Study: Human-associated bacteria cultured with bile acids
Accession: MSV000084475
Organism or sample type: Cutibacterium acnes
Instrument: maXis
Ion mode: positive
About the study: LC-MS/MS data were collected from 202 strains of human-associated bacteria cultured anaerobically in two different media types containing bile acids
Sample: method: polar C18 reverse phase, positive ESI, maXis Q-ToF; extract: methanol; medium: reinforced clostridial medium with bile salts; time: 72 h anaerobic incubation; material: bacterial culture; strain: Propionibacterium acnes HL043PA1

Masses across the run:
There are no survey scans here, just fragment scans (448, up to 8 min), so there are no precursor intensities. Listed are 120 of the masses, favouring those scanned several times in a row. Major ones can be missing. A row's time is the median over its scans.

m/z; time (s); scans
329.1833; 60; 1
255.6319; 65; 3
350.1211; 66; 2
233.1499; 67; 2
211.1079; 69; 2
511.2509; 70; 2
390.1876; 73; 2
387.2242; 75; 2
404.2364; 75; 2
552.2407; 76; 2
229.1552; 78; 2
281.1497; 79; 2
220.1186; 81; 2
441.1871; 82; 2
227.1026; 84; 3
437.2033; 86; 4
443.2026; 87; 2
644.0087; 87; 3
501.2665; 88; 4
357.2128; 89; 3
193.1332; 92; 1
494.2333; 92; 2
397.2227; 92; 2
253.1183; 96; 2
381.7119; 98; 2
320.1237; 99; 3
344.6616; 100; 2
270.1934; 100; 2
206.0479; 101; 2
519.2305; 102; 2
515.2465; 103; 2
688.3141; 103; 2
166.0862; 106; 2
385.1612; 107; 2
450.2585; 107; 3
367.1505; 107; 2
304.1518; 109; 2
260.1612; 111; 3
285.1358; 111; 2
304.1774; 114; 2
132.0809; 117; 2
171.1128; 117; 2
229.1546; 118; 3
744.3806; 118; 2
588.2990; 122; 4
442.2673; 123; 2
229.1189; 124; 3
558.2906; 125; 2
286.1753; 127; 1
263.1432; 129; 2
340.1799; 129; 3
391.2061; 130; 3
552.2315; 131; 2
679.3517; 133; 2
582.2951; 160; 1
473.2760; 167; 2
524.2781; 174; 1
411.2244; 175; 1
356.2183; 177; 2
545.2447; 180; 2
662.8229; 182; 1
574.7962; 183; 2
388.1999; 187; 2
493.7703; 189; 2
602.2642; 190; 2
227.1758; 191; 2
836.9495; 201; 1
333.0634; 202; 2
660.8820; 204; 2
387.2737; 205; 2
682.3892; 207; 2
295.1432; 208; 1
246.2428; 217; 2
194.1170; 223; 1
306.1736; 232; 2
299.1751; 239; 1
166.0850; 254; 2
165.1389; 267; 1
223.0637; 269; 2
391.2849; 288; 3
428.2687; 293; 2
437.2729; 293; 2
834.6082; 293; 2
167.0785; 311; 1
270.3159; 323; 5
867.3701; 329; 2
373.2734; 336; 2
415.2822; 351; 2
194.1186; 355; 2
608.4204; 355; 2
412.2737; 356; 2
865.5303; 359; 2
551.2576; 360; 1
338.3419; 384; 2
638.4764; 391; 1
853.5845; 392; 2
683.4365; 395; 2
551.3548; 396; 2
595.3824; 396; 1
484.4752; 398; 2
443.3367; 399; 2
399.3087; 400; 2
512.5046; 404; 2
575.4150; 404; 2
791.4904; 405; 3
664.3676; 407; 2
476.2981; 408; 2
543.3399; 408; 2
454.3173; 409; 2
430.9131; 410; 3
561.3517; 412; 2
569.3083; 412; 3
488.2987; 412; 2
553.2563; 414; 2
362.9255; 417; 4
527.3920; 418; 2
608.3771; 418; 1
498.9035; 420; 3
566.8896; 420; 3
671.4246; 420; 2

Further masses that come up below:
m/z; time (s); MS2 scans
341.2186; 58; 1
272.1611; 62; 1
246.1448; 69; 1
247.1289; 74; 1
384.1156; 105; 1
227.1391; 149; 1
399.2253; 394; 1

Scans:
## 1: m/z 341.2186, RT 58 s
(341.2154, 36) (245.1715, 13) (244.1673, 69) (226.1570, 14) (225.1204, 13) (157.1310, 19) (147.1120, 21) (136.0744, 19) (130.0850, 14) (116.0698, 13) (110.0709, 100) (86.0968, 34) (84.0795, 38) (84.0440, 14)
[M+H]+ of C16H28N4O4; probably prolylprolyllysine, NCCCCC(NC(=O)C1CCCN1C(=O)C1CCCN1)C(=O)O or a near isomer. This scan alone may not settle the call.
Peaks:
84.0440 C4H6NO+
86.0968 C5H12N+
110.0709 C5H8N3+
116.0698 C5H10NO2+
136.0744 C6H8N4+•
147.1120 C6H15N2O2+ (C10H14N2O2 lost)
341.2154 precursor
Chance of each structure for C16H28N4O4 [M+H]+:
prolylprolyllysine, NCCCCC(NC(=O)C1CCCN1C(=O)C1CCCN1)C(=O)O (0.32)
other (0.68)

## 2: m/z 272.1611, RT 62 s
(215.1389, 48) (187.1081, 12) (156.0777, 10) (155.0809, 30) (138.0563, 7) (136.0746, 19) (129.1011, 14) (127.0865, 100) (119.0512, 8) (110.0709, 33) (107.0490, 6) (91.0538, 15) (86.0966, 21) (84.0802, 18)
Tentatively Gly-Pro-Val, CC(C)C(NC(=O)C1CCCN1C(=O)CN)C(=O)O or a related isomer (C12H21N3O4, [M+H]+).
Peaks:
84.0802 C5H10N+ (C7H12N2O4 lost)
86.0966 C5H12N+ (C7H10N2O4 lost)
91.0538 C7H7+ (C5H15N3O4 lost)
107.0490 C7H7O+ (C5H15N3O3 lost)
110.0709 C5H8N3+ (C7H14O4 lost)
127.0865 C6H11N2O+ (C6H11NO3 lost)
155.0809 C7H11N2O2+ (C5H11NO2 lost)
187.1081 C8H15N2O3+ (C4H7NO lost)
215.1389 C10H19N2O3+ (C2H3NO lost)

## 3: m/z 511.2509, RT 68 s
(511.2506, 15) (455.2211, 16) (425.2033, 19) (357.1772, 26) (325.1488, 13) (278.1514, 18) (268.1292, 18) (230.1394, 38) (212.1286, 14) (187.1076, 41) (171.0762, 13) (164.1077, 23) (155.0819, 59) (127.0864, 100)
Tentatively CC(NC(=O)C1CCCN1C(=O)CNC(=O)C1CC(O)CN1C(=O)C1CCCN1C(=O)CN)C(=O)O or a related isomer (C22H34N6O8, [M+H]+). Class: Polypeptides.
Peaks:
127.0864 C6H11N2O+
155.0819 C7H11N2O2+
164.1077 C10H14NO+
171.0762 C7H11N2O3+
187.1076 C8H15N2O3+
212.1286 C11H18NO3+
268.1292 C12H18N3O4+
325.1488 C14H21N4O5+ (C8H14N2O3 lost)
357.1772 C15H25N4O6+ (C7H10N2O2 lost)
425.2033 C19H29N4O7+ (C3H6N2O lost)
511.2506 precursor

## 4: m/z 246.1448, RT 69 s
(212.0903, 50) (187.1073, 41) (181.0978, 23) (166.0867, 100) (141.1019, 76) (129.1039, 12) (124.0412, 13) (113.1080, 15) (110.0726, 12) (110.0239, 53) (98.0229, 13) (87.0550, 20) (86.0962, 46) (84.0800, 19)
Tentatively Asn-Leu, CC(C)CC(NC(=O)C(N)CC(N)=O)C(=O)O or a related isomer (C10H19N3O4, [M+H]+).
Peaks:
84.0800 C5H10N+ (C5H10N2O4 lost)
86.0962 C5H12N+ (C5H8N2O4 lost)
87.0550 C3H7N2O+ (C7H13NO3 lost)
98.0229 C4H4NO2+ (C6H16N2O2 lost)
110.0239 C5H4NO2+
113.1080 C6H13N2+ (C4H7NO4 lost)
141.1019 C7H13N2O+ (C3H7NO3 lost)
166.0867 C9H12NO2+
181.0978 C9H13N2O2+
187.1073 C8H15N2O3+ (C2H5NO lost)

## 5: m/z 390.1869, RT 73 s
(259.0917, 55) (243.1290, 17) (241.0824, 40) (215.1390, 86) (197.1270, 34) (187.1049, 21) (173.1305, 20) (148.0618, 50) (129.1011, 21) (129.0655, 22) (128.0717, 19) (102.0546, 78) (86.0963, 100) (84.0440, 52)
Tentatively Glu-Leu-Glu, CC(C)CC(NC(=O)C(N)CCC(=O)O)C(=O)NC(CCC(=O)O)C(=O)O or a related isomer (C16H27N3O8, [M+H]+). Class: Polypeptides.
Peaks:
84.0440 C4H6NO+
86.0963 C5H12N+
102.0546 C4H8NO2+
129.0655 C5H9N2O2+
215.1390 C10H19N2O3+ (C6H9NO5 lost)
241.0824 C10H13N2O5+ (C6H15NO3 lost)
259.0917 C10H15N2O6+ (C6H13NO2 lost)

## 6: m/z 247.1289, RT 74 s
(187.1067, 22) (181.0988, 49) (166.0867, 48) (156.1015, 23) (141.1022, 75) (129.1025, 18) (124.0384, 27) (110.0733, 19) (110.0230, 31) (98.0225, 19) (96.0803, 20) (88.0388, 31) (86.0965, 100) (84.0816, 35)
[M+H]+ of C10H18N2O5; probably aspartylleucine, CC(C)CC(NC(=O)C(N)CC(=O)O)C(=O)O or a near isomer.
Peaks:
84.0816 C5H10N+ (C5H9NO5 lost)
86.0965 C5H12N+ (C5H7NO5 lost)
88.0388 C3H6NO2+ (C7H13NO3 lost)
96.0803 C6H10N+ (C4H9NO5 lost)
110.0230 C5H4NO2+
124.0384 C6H6NO2+
129.1025 C6H13N2O+ (C4H6O4 lost)
141.1022 C7H13N2O+ (C3H6O4 lost)
156.1015 C8H14NO2+ (C2H5NO3 lost)
166.0867 C9H12NO2+
187.1067 C8H15N2O3+ (C2H4O2 lost)
Chance of each structure for C10H18N2O5 [M+H]+:
aspartylleucine, CC(C)CC(NC(=O)C(N)CC(=O)O)C(=O)O (0.36)
Asp-Ile, CCC(C)C(NC(=O)C(N)CC(=O)O)C(=O)O (0.04)
other (0.60)

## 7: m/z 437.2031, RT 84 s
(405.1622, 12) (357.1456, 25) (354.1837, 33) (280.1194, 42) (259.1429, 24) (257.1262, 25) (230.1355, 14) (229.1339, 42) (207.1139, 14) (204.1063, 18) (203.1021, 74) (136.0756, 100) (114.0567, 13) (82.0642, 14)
Ion C20H29N4O7+, likely [M+H]+ of C20H28N4O7; structure open. Class: Polypeptides.
Peaks:
82.0642 C5H8N+
136.0756 C8H10NO+
203.1021 C8H15N2O4+
207.1139 C11H15N2O2+
229.1339 C14H17N2O+
257.1262 C12H19NO5+•
259.1429 C15H19N2O2+ (C5H10N2O5 lost)
280.1194 C14H18NO5+ (C6H11N3O2 lost)
357.1456 C19H21N2O5+

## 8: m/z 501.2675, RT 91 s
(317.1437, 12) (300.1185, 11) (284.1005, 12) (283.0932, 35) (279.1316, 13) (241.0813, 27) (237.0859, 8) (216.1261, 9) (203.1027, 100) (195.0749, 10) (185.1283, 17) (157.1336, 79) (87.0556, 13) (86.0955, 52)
Ion C21H37N6O8+, likely [M+H]+ of C21H36N6O8; structure open.
Peaks:
86.0955 C5H12N+
87.0556 C3H7N2O+
157.1336 C8H17N2O+
185.1283 C9H17N2O2+
241.0813 C10H13N2O5+
283.0932 C12H15N2O6+
300.1185 C12H18N3O6+
317.1437 C12H21N4O6+ (C9H16N2O2 lost)
Chance of each structure for C21H36N6O8 [M+H]+:
CC(C)CC(NC(=O)C(C)N)C(=O)NC(CC(N)=O)C(=O)N1CCCC1C(=O)NC(CO)C(=O)O (in silico) (0.10)
other (0.90)

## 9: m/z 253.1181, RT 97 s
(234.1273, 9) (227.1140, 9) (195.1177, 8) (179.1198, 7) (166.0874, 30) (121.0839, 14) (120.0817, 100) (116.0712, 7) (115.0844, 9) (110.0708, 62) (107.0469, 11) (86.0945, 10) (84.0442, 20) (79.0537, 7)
[M+H]+ of C12H16N2O4; probably Ser-phe, NC(CO)C(=O)NC(Cc1ccccc1)C(=O)O or a near isomer.

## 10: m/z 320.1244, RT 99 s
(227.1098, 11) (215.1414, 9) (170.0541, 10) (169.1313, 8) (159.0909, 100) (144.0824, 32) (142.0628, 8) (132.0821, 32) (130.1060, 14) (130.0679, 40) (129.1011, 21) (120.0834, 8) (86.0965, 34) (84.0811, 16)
Ion C15H18N3O5+, likely [M+H]+ of C15H17N3O5; structure open.

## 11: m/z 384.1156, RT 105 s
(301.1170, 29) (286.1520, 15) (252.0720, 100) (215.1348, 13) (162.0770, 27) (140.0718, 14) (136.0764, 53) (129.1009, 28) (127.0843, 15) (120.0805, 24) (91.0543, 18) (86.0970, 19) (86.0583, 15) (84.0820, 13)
[M+H]+ of C14H17N5O8; best candidate, uncertain: S-N6-succinyladenosine, O=C(O)CC(Nc1ncnc2c1ncn2C1OC(CO)C(O)C1O)C(=O)O.
Peaks:
86.0970 C5H12N+
91.0543 C7H7+
120.0805 C8H10N+
136.0764 C8H10NO+
252.0720 C9H10N5O4+ (C5H8O4 lost)
Chance of each structure for C14H17N5O8 [M+H]+:
S-N6-succinyladenosine, O=C(O)CC(Nc1ncnc2c1ncn2C1OC(CO)C(O)C1O)C(=O)O (0.65)
other (0.35)

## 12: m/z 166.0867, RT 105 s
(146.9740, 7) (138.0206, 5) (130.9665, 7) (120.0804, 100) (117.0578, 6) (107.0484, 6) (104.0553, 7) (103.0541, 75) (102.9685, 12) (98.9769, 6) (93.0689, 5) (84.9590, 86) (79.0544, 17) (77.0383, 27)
[M+H]+ of C9H11NO2; best candidate, uncertain: Phenylalanine, NC(Cc1ccccc1)C(=O)O.
Peaks:
77.0383 C6H5+ (C3H7NO2 lost)
79.0544 C6H7+ (C3H5NO2 lost)
93.0689 C7H9+ (C2H3NO2 lost)
103.0541 C8H7+ (CH5NO2 lost)
107.0484 C7H7O+ (C2H5NO lost)
120.0804 C8H10N+ (CH2O2 lost)
Chance of each structure for C9H11NO2 [M+H]+:
Phenylalanine, NC(Cc1ccccc1)C(=O)O (0.58)
other (0.42)

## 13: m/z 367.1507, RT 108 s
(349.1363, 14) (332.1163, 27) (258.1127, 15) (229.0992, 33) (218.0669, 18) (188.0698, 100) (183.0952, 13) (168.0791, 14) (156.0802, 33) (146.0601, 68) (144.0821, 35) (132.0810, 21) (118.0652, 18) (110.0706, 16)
[M+H]+ of C17H22N2O7; best candidate, uncertain: 1-beta-D-Glucopyranosyl-L-tryptophan, NC(Cc1cn(C2OC(CO)C(O)C(O)C2O)c2ccccc12)C(=O)O. Class: Nucleoside and nucleotide analogues.
Peaks:
118.0652 C8H8N+
132.0810 C9H10N+
146.0601 C9H8NO+
156.0802 C11H10N+
188.0698 C11H10NO2+ (C6H13NO5 lost)
218.0669 C8H12NO6+ (C9H11NO lost)
258.1127 C15H16NO3+ (C2H7NO4 lost)
Chance of each structure for C17H22N2O7 [M+H]+:
1-beta-D-Glucopyranosyl-L-tryptophan, NC(Cc1cn(C2OC(CO)C(O)C(O)C2O)c2ccccc12)C(=O)O (0.69)
Tryptophan 2-C-mannoside, NC(Cc1c(C2OC(CO)C(O)C(O)C2O)[nH]c2ccccc12)C(=O)O (0.09)
other (0.22)

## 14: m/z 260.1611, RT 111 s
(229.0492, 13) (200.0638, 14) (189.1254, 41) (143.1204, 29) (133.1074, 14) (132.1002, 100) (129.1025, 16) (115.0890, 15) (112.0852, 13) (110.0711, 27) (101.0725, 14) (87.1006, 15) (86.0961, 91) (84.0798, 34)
Ion C11H22N3O4+, likely [M+H]+ of C11H21N3O4; structure open. Much of the strong signal is not assigned to this ion.

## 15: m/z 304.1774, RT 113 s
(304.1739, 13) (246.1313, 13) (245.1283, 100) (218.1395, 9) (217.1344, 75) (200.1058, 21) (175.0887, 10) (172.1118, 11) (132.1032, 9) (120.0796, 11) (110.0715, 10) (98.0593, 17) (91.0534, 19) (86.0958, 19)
[M+H]+ of C15H21N5O2; probably N=C(N)NCCCC1NC(=O)C(Cc2ccccc2)NC1=O or a near isomer.
Peaks:
86.0958 C5H12N+
91.0534 C7H7+
98.0593 C5H8NO+
110.0715 C5H8N3+ (C10H14N2O2 lost)
172.1118 C12H14N+ (C3H8N4O2 lost)
217.1344 C13H17N2O+ (C2H5N3O lost)
245.1283 C14H17N2O2+ (CH5N3 lost)
304.1739 precursor

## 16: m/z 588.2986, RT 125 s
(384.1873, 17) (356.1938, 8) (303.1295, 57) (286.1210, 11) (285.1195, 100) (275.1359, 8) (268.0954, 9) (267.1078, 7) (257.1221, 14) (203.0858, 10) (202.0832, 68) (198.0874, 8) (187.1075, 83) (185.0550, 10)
Ion C24H42N7O10+, likely [M+H]+ of C24H41N7O10; structure open.
Peaks:
185.0550 C7H9N2O4+
187.1075 C8H15N2O3+
198.0874 C8H12N3O3+
257.1221 C9H21O8+
275.1359 C10H19N4O5+
356.1938 C15H26N5O5+

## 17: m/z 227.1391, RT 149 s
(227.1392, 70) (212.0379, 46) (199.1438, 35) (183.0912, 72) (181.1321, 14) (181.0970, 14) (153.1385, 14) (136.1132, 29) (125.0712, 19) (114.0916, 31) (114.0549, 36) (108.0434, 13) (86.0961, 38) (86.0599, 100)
[M+H]+ of C11H18N2O3; probably cyclo(L-Leu-L-4-Hyp), CC(C)CC1NC(=O)C2CC(O)CN2C1=O or a near isomer. Class: Carboxylic acids and derivatives.
Peaks:
86.0599 C4H8NO+ (C7H11NO2 lost)
86.0961 C5H12N+ (C6H7NO3 lost)
108.0434 C6H6NO+ (C5H13NO2 lost)
114.0549 C5H8NO2+ (C6H11NO lost)
114.0916 C6H12NO+ (C5H7NO2 lost)
125.0712 C6H9N2O+ (C5H10O2 lost)
153.1385 C9H17N2+ (C2H2O3 lost)
181.0970 C9H13N2O2+ (C2H6O lost)
199.1438 C10H19N2O2+ (CO lost)
227.1392 precursor
Chance of each structure for C11H18N2O3 [M+H]+:
cyclo(L-Leu-L-4-Hyp), CC(C)CC1NC(=O)C2CC(O)CN2C1=O (0.25)
CC(C)CC1NC(=O)C2C(O)CCN2C1=O (0.13)
CCC(C)C1NC(=O)C2CC(O)CN2C1=O (0.05)
other (0.57)

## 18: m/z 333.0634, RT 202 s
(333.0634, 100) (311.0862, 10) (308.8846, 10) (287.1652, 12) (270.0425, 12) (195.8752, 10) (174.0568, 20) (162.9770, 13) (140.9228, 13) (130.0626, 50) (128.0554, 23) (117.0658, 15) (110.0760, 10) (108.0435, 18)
[M+Na]+ of C12H14N4O4S; best candidate, uncertain: Sulfadimethoxine, COc1cc(NS(=O)(=O)c2ccc(N)cc2)nc(OC)n1. Another ion of the same compound would help confirm this.
Peaks:
108.0435 C6H6NO+
117.0658 C4H9N2O2+
130.0626 C7H9NNa+
333.0634 precursor

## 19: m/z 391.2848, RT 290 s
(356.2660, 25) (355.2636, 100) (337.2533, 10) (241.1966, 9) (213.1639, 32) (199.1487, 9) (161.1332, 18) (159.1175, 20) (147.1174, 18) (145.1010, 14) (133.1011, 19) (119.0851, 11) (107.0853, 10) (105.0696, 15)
Putatively cholic acid (C24H40O5, [M+H-H2O]+): CC(CCC(=O)O)C1CCC2C3C(O)CC4CC(O)CCC4(C)C3CC(O)C12C.
Peaks:
105.0696 C8H9+
107.0853 C8H11+
119.0851 C9H11+
133.1011 C10H13+
145.1010 C11H13+
147.1174 C11H15+
159.1175 C12H15+
161.1332 C12H17+
199.1487 C15H19+ (C9H20O4 lost)
213.1639 C16H21+ (C8H18O4 lost)
337.2533 C24H33O+ (3 H2O lost)
355.2636 C24H35O2+ (2 H2O lost)

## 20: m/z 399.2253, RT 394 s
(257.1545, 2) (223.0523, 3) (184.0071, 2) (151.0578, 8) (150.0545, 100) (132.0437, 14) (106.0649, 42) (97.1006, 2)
Tentatively CCCCOC(=O)Nc1ccc(Cc2ccc(NC(=O)OCCCC)cc2)cc1 or a related isomer (C23H30N2O4, [M+H]+).
Peaks:
106.0649 C7H8N+
132.0437 C8H6NO+
150.0545 C8H8NO2+
Chance of each structure for C23H30N2O4 [M+H]+:
CCCCOC(=O)Nc1ccc(Cc2ccc(NC(=O)OCCCC)cc2)cc1 (0.20)
CC(C)COC(=O)Nc1ccc(Cc2ccc(NC(=O)OCC(C)C)cc2)cc1 (0.19)
other (0.61)

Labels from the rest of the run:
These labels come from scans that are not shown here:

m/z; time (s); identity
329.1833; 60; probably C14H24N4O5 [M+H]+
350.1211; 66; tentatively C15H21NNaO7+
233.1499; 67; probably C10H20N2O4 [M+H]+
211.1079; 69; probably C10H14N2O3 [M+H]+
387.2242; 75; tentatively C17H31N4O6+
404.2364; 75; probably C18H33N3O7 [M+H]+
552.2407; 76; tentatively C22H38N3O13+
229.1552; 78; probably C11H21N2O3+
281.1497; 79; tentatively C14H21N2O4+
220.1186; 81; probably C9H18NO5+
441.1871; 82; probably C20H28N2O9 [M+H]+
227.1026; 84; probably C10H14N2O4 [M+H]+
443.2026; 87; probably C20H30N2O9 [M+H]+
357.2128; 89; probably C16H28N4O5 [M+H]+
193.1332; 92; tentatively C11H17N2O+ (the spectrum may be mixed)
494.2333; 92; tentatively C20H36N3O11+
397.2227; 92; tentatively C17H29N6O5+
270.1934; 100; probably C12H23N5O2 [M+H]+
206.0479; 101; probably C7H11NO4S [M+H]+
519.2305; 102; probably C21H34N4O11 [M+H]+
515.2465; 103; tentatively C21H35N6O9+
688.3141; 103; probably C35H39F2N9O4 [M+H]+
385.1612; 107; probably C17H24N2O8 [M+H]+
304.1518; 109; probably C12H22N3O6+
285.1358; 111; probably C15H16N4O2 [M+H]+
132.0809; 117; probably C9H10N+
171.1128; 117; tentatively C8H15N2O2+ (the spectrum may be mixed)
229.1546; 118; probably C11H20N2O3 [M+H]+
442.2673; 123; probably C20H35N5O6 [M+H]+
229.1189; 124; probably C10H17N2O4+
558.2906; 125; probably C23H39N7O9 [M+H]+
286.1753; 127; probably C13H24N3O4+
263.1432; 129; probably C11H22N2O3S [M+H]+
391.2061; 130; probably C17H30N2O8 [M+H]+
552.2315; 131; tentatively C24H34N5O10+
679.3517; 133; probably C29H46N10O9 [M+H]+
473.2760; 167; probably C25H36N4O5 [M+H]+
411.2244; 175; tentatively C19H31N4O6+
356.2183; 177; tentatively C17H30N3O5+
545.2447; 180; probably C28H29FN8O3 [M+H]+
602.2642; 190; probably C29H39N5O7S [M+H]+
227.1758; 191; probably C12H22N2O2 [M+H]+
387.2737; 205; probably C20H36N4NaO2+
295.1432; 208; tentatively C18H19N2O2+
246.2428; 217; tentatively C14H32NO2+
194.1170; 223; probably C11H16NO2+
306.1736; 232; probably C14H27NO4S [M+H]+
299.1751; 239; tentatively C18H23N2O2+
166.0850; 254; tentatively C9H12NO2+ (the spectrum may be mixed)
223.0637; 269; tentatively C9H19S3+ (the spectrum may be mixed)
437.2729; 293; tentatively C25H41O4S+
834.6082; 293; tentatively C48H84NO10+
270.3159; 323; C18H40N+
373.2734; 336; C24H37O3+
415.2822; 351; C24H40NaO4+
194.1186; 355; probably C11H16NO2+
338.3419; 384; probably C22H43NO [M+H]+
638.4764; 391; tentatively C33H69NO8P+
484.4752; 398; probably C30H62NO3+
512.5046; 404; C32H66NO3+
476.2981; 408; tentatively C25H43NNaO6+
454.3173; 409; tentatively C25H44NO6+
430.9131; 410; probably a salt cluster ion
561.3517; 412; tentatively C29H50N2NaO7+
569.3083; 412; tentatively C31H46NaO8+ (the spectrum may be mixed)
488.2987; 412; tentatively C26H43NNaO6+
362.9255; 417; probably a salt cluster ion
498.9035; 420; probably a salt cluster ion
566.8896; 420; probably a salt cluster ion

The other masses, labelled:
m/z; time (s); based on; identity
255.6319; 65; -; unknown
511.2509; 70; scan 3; tentatively CC(NC(=O)C1CCCN1C(=O)CNC(=O)C1CC(O)CN1C(=O)C1CCCN1C(=O)CN)C(=O)O or an isomer, C22H34N6O8 [M+H]+
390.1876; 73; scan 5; tentatively Glu-Leu-Glu or an isomer, C16H27N3O8 [M+H]+
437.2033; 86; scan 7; probably C20H28N4O7 [M+H]+
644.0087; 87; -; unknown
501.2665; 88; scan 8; probably C21H36N6O8 [M+H]+
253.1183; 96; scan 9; likely Ser-phe or an isomer, C12H16N2O4 [M+H]+
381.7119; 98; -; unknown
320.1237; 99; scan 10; probably C15H17N3O5 [M+H]+
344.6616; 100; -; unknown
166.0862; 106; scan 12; tentatively Phenylalanine, C9H11NO2 [M+H]+
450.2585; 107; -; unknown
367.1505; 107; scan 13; tentatively 1-beta-D-Glucopyranosyl-L-tryptophan, C17H22N2O7 [M+H]+
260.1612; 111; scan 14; probably C11H21N3O4 [M+H]+ (the spectrum may be mixed)
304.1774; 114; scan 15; likely N=C(N)NCCCC1NC(=O)C(Cc2ccccc2)NC1=O or an isomer, C15H21N5O2 [M+H]+
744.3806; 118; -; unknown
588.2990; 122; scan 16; probably C24H41N7O10 [M+H]+
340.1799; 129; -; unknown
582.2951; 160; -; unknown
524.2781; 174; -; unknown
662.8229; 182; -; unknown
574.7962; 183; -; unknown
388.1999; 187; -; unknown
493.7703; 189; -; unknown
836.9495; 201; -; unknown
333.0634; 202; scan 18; tentatively Sulfadimethoxine, C12H14N4O4S [M+Na]+, often an added standard
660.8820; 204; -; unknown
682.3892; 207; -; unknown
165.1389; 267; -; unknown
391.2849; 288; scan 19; putatively cholic acid, C24H40O5 [M+H-H2O]+
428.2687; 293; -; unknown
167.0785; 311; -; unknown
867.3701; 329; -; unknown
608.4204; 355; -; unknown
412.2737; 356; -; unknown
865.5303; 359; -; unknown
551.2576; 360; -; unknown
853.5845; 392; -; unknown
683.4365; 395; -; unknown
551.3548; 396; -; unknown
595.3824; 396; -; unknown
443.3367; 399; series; likely an ethoxylated polymer, one of a series with steps of C2H4O
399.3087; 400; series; likely an ethoxylated polymer, one of a series with steps of C2H4O
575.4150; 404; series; likely an ethoxylated polymer, one of a series with steps of C2H4O
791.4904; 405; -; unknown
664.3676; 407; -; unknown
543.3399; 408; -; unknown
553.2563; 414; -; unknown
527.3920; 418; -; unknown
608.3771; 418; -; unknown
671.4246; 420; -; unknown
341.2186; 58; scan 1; likely prolylprolyllysine or an isomer, C16H28N4O4 [M+H]+
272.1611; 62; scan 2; tentatively Gly-Pro-Val or an isomer, C12H21N3O4 [M+H]+
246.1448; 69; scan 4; tentatively Asn-Leu or an isomer, C10H19N3O4 [M+H]+
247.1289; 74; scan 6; likely aspartylleucine or an isomer, C10H18N2O5 [M+H]+
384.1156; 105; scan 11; tentatively S-N6-succinyladenosine, C14H17N5O8 [M+H]+
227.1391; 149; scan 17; likely cyclo(L-Leu-L-4-Hyp) or an isomer, C11H18N2O3 [M+H]+
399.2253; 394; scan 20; tentatively CCCCOC(=O)Nc1ccc(Cc2ccc(NC(=O)OCCCC)cc2)cc1 or an isomer, C23H30N2O4 [M+H]+, usually a lab contaminant

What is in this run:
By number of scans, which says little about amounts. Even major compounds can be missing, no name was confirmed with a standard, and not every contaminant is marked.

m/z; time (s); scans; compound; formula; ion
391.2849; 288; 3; putatively cholic acid; C24H40O5; [M+H-H2O]+
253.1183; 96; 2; likely Ser-phe or an isomer; C12H16N2O4; [M+H]+
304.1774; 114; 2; likely N=C(N)NCCCC1NC(=O)C(Cc2ccccc2)NC1=O or an isomer; C15H21N5O2; [M+H]+
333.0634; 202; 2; tentatively Sulfadimethoxine, often an added standard; C12H14N4O4S; [M+Na]+
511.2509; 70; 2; tentatively CC(NC(=O)C1CCCN1C(=O)CNC(=O)C1CC(O)CN1C(=O)C1CCCN1C(=O)CN)C(=O)O or an isomer; C22H34N6O8; [M+H]+
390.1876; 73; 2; tentatively Glu-Leu-Glu or an isomer; C16H27N3O8; [M+H]+
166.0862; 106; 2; tentatively Phenylalanine; C9H11NO2; [M+H]+
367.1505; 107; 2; tentatively 1-beta-D-Glucopyranosyl-L-tryptophan; C17H22N2O7; [M+H]+
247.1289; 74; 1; likely aspartylleucine or an isomer; C10H18N2O5; [M+H]+
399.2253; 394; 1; tentatively CCCCOC(=O)Nc1ccc(Cc2ccc(NC(=O)OCCCC)cc2)cc1 or an isomer, usually a lab contaminant; C23H30N2O4; [M+H]+
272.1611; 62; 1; tentatively Gly-Pro-Val or an isomer; C12H21N3O4; [M+H]+
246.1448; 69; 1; tentatively Asn-Leu or an isomer; C10H19N3O4; [M+H]+
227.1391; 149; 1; likely cyclo(L-Leu-L-4-Hyp) or an isomer; C11H18N2O3; [M+H]+
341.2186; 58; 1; likely prolylprolyllysine or an isomer; C16H28N4O4; [M+H]+
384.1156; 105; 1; tentatively S-N6-succinyladenosine; C14H17N5O8; [M+H]+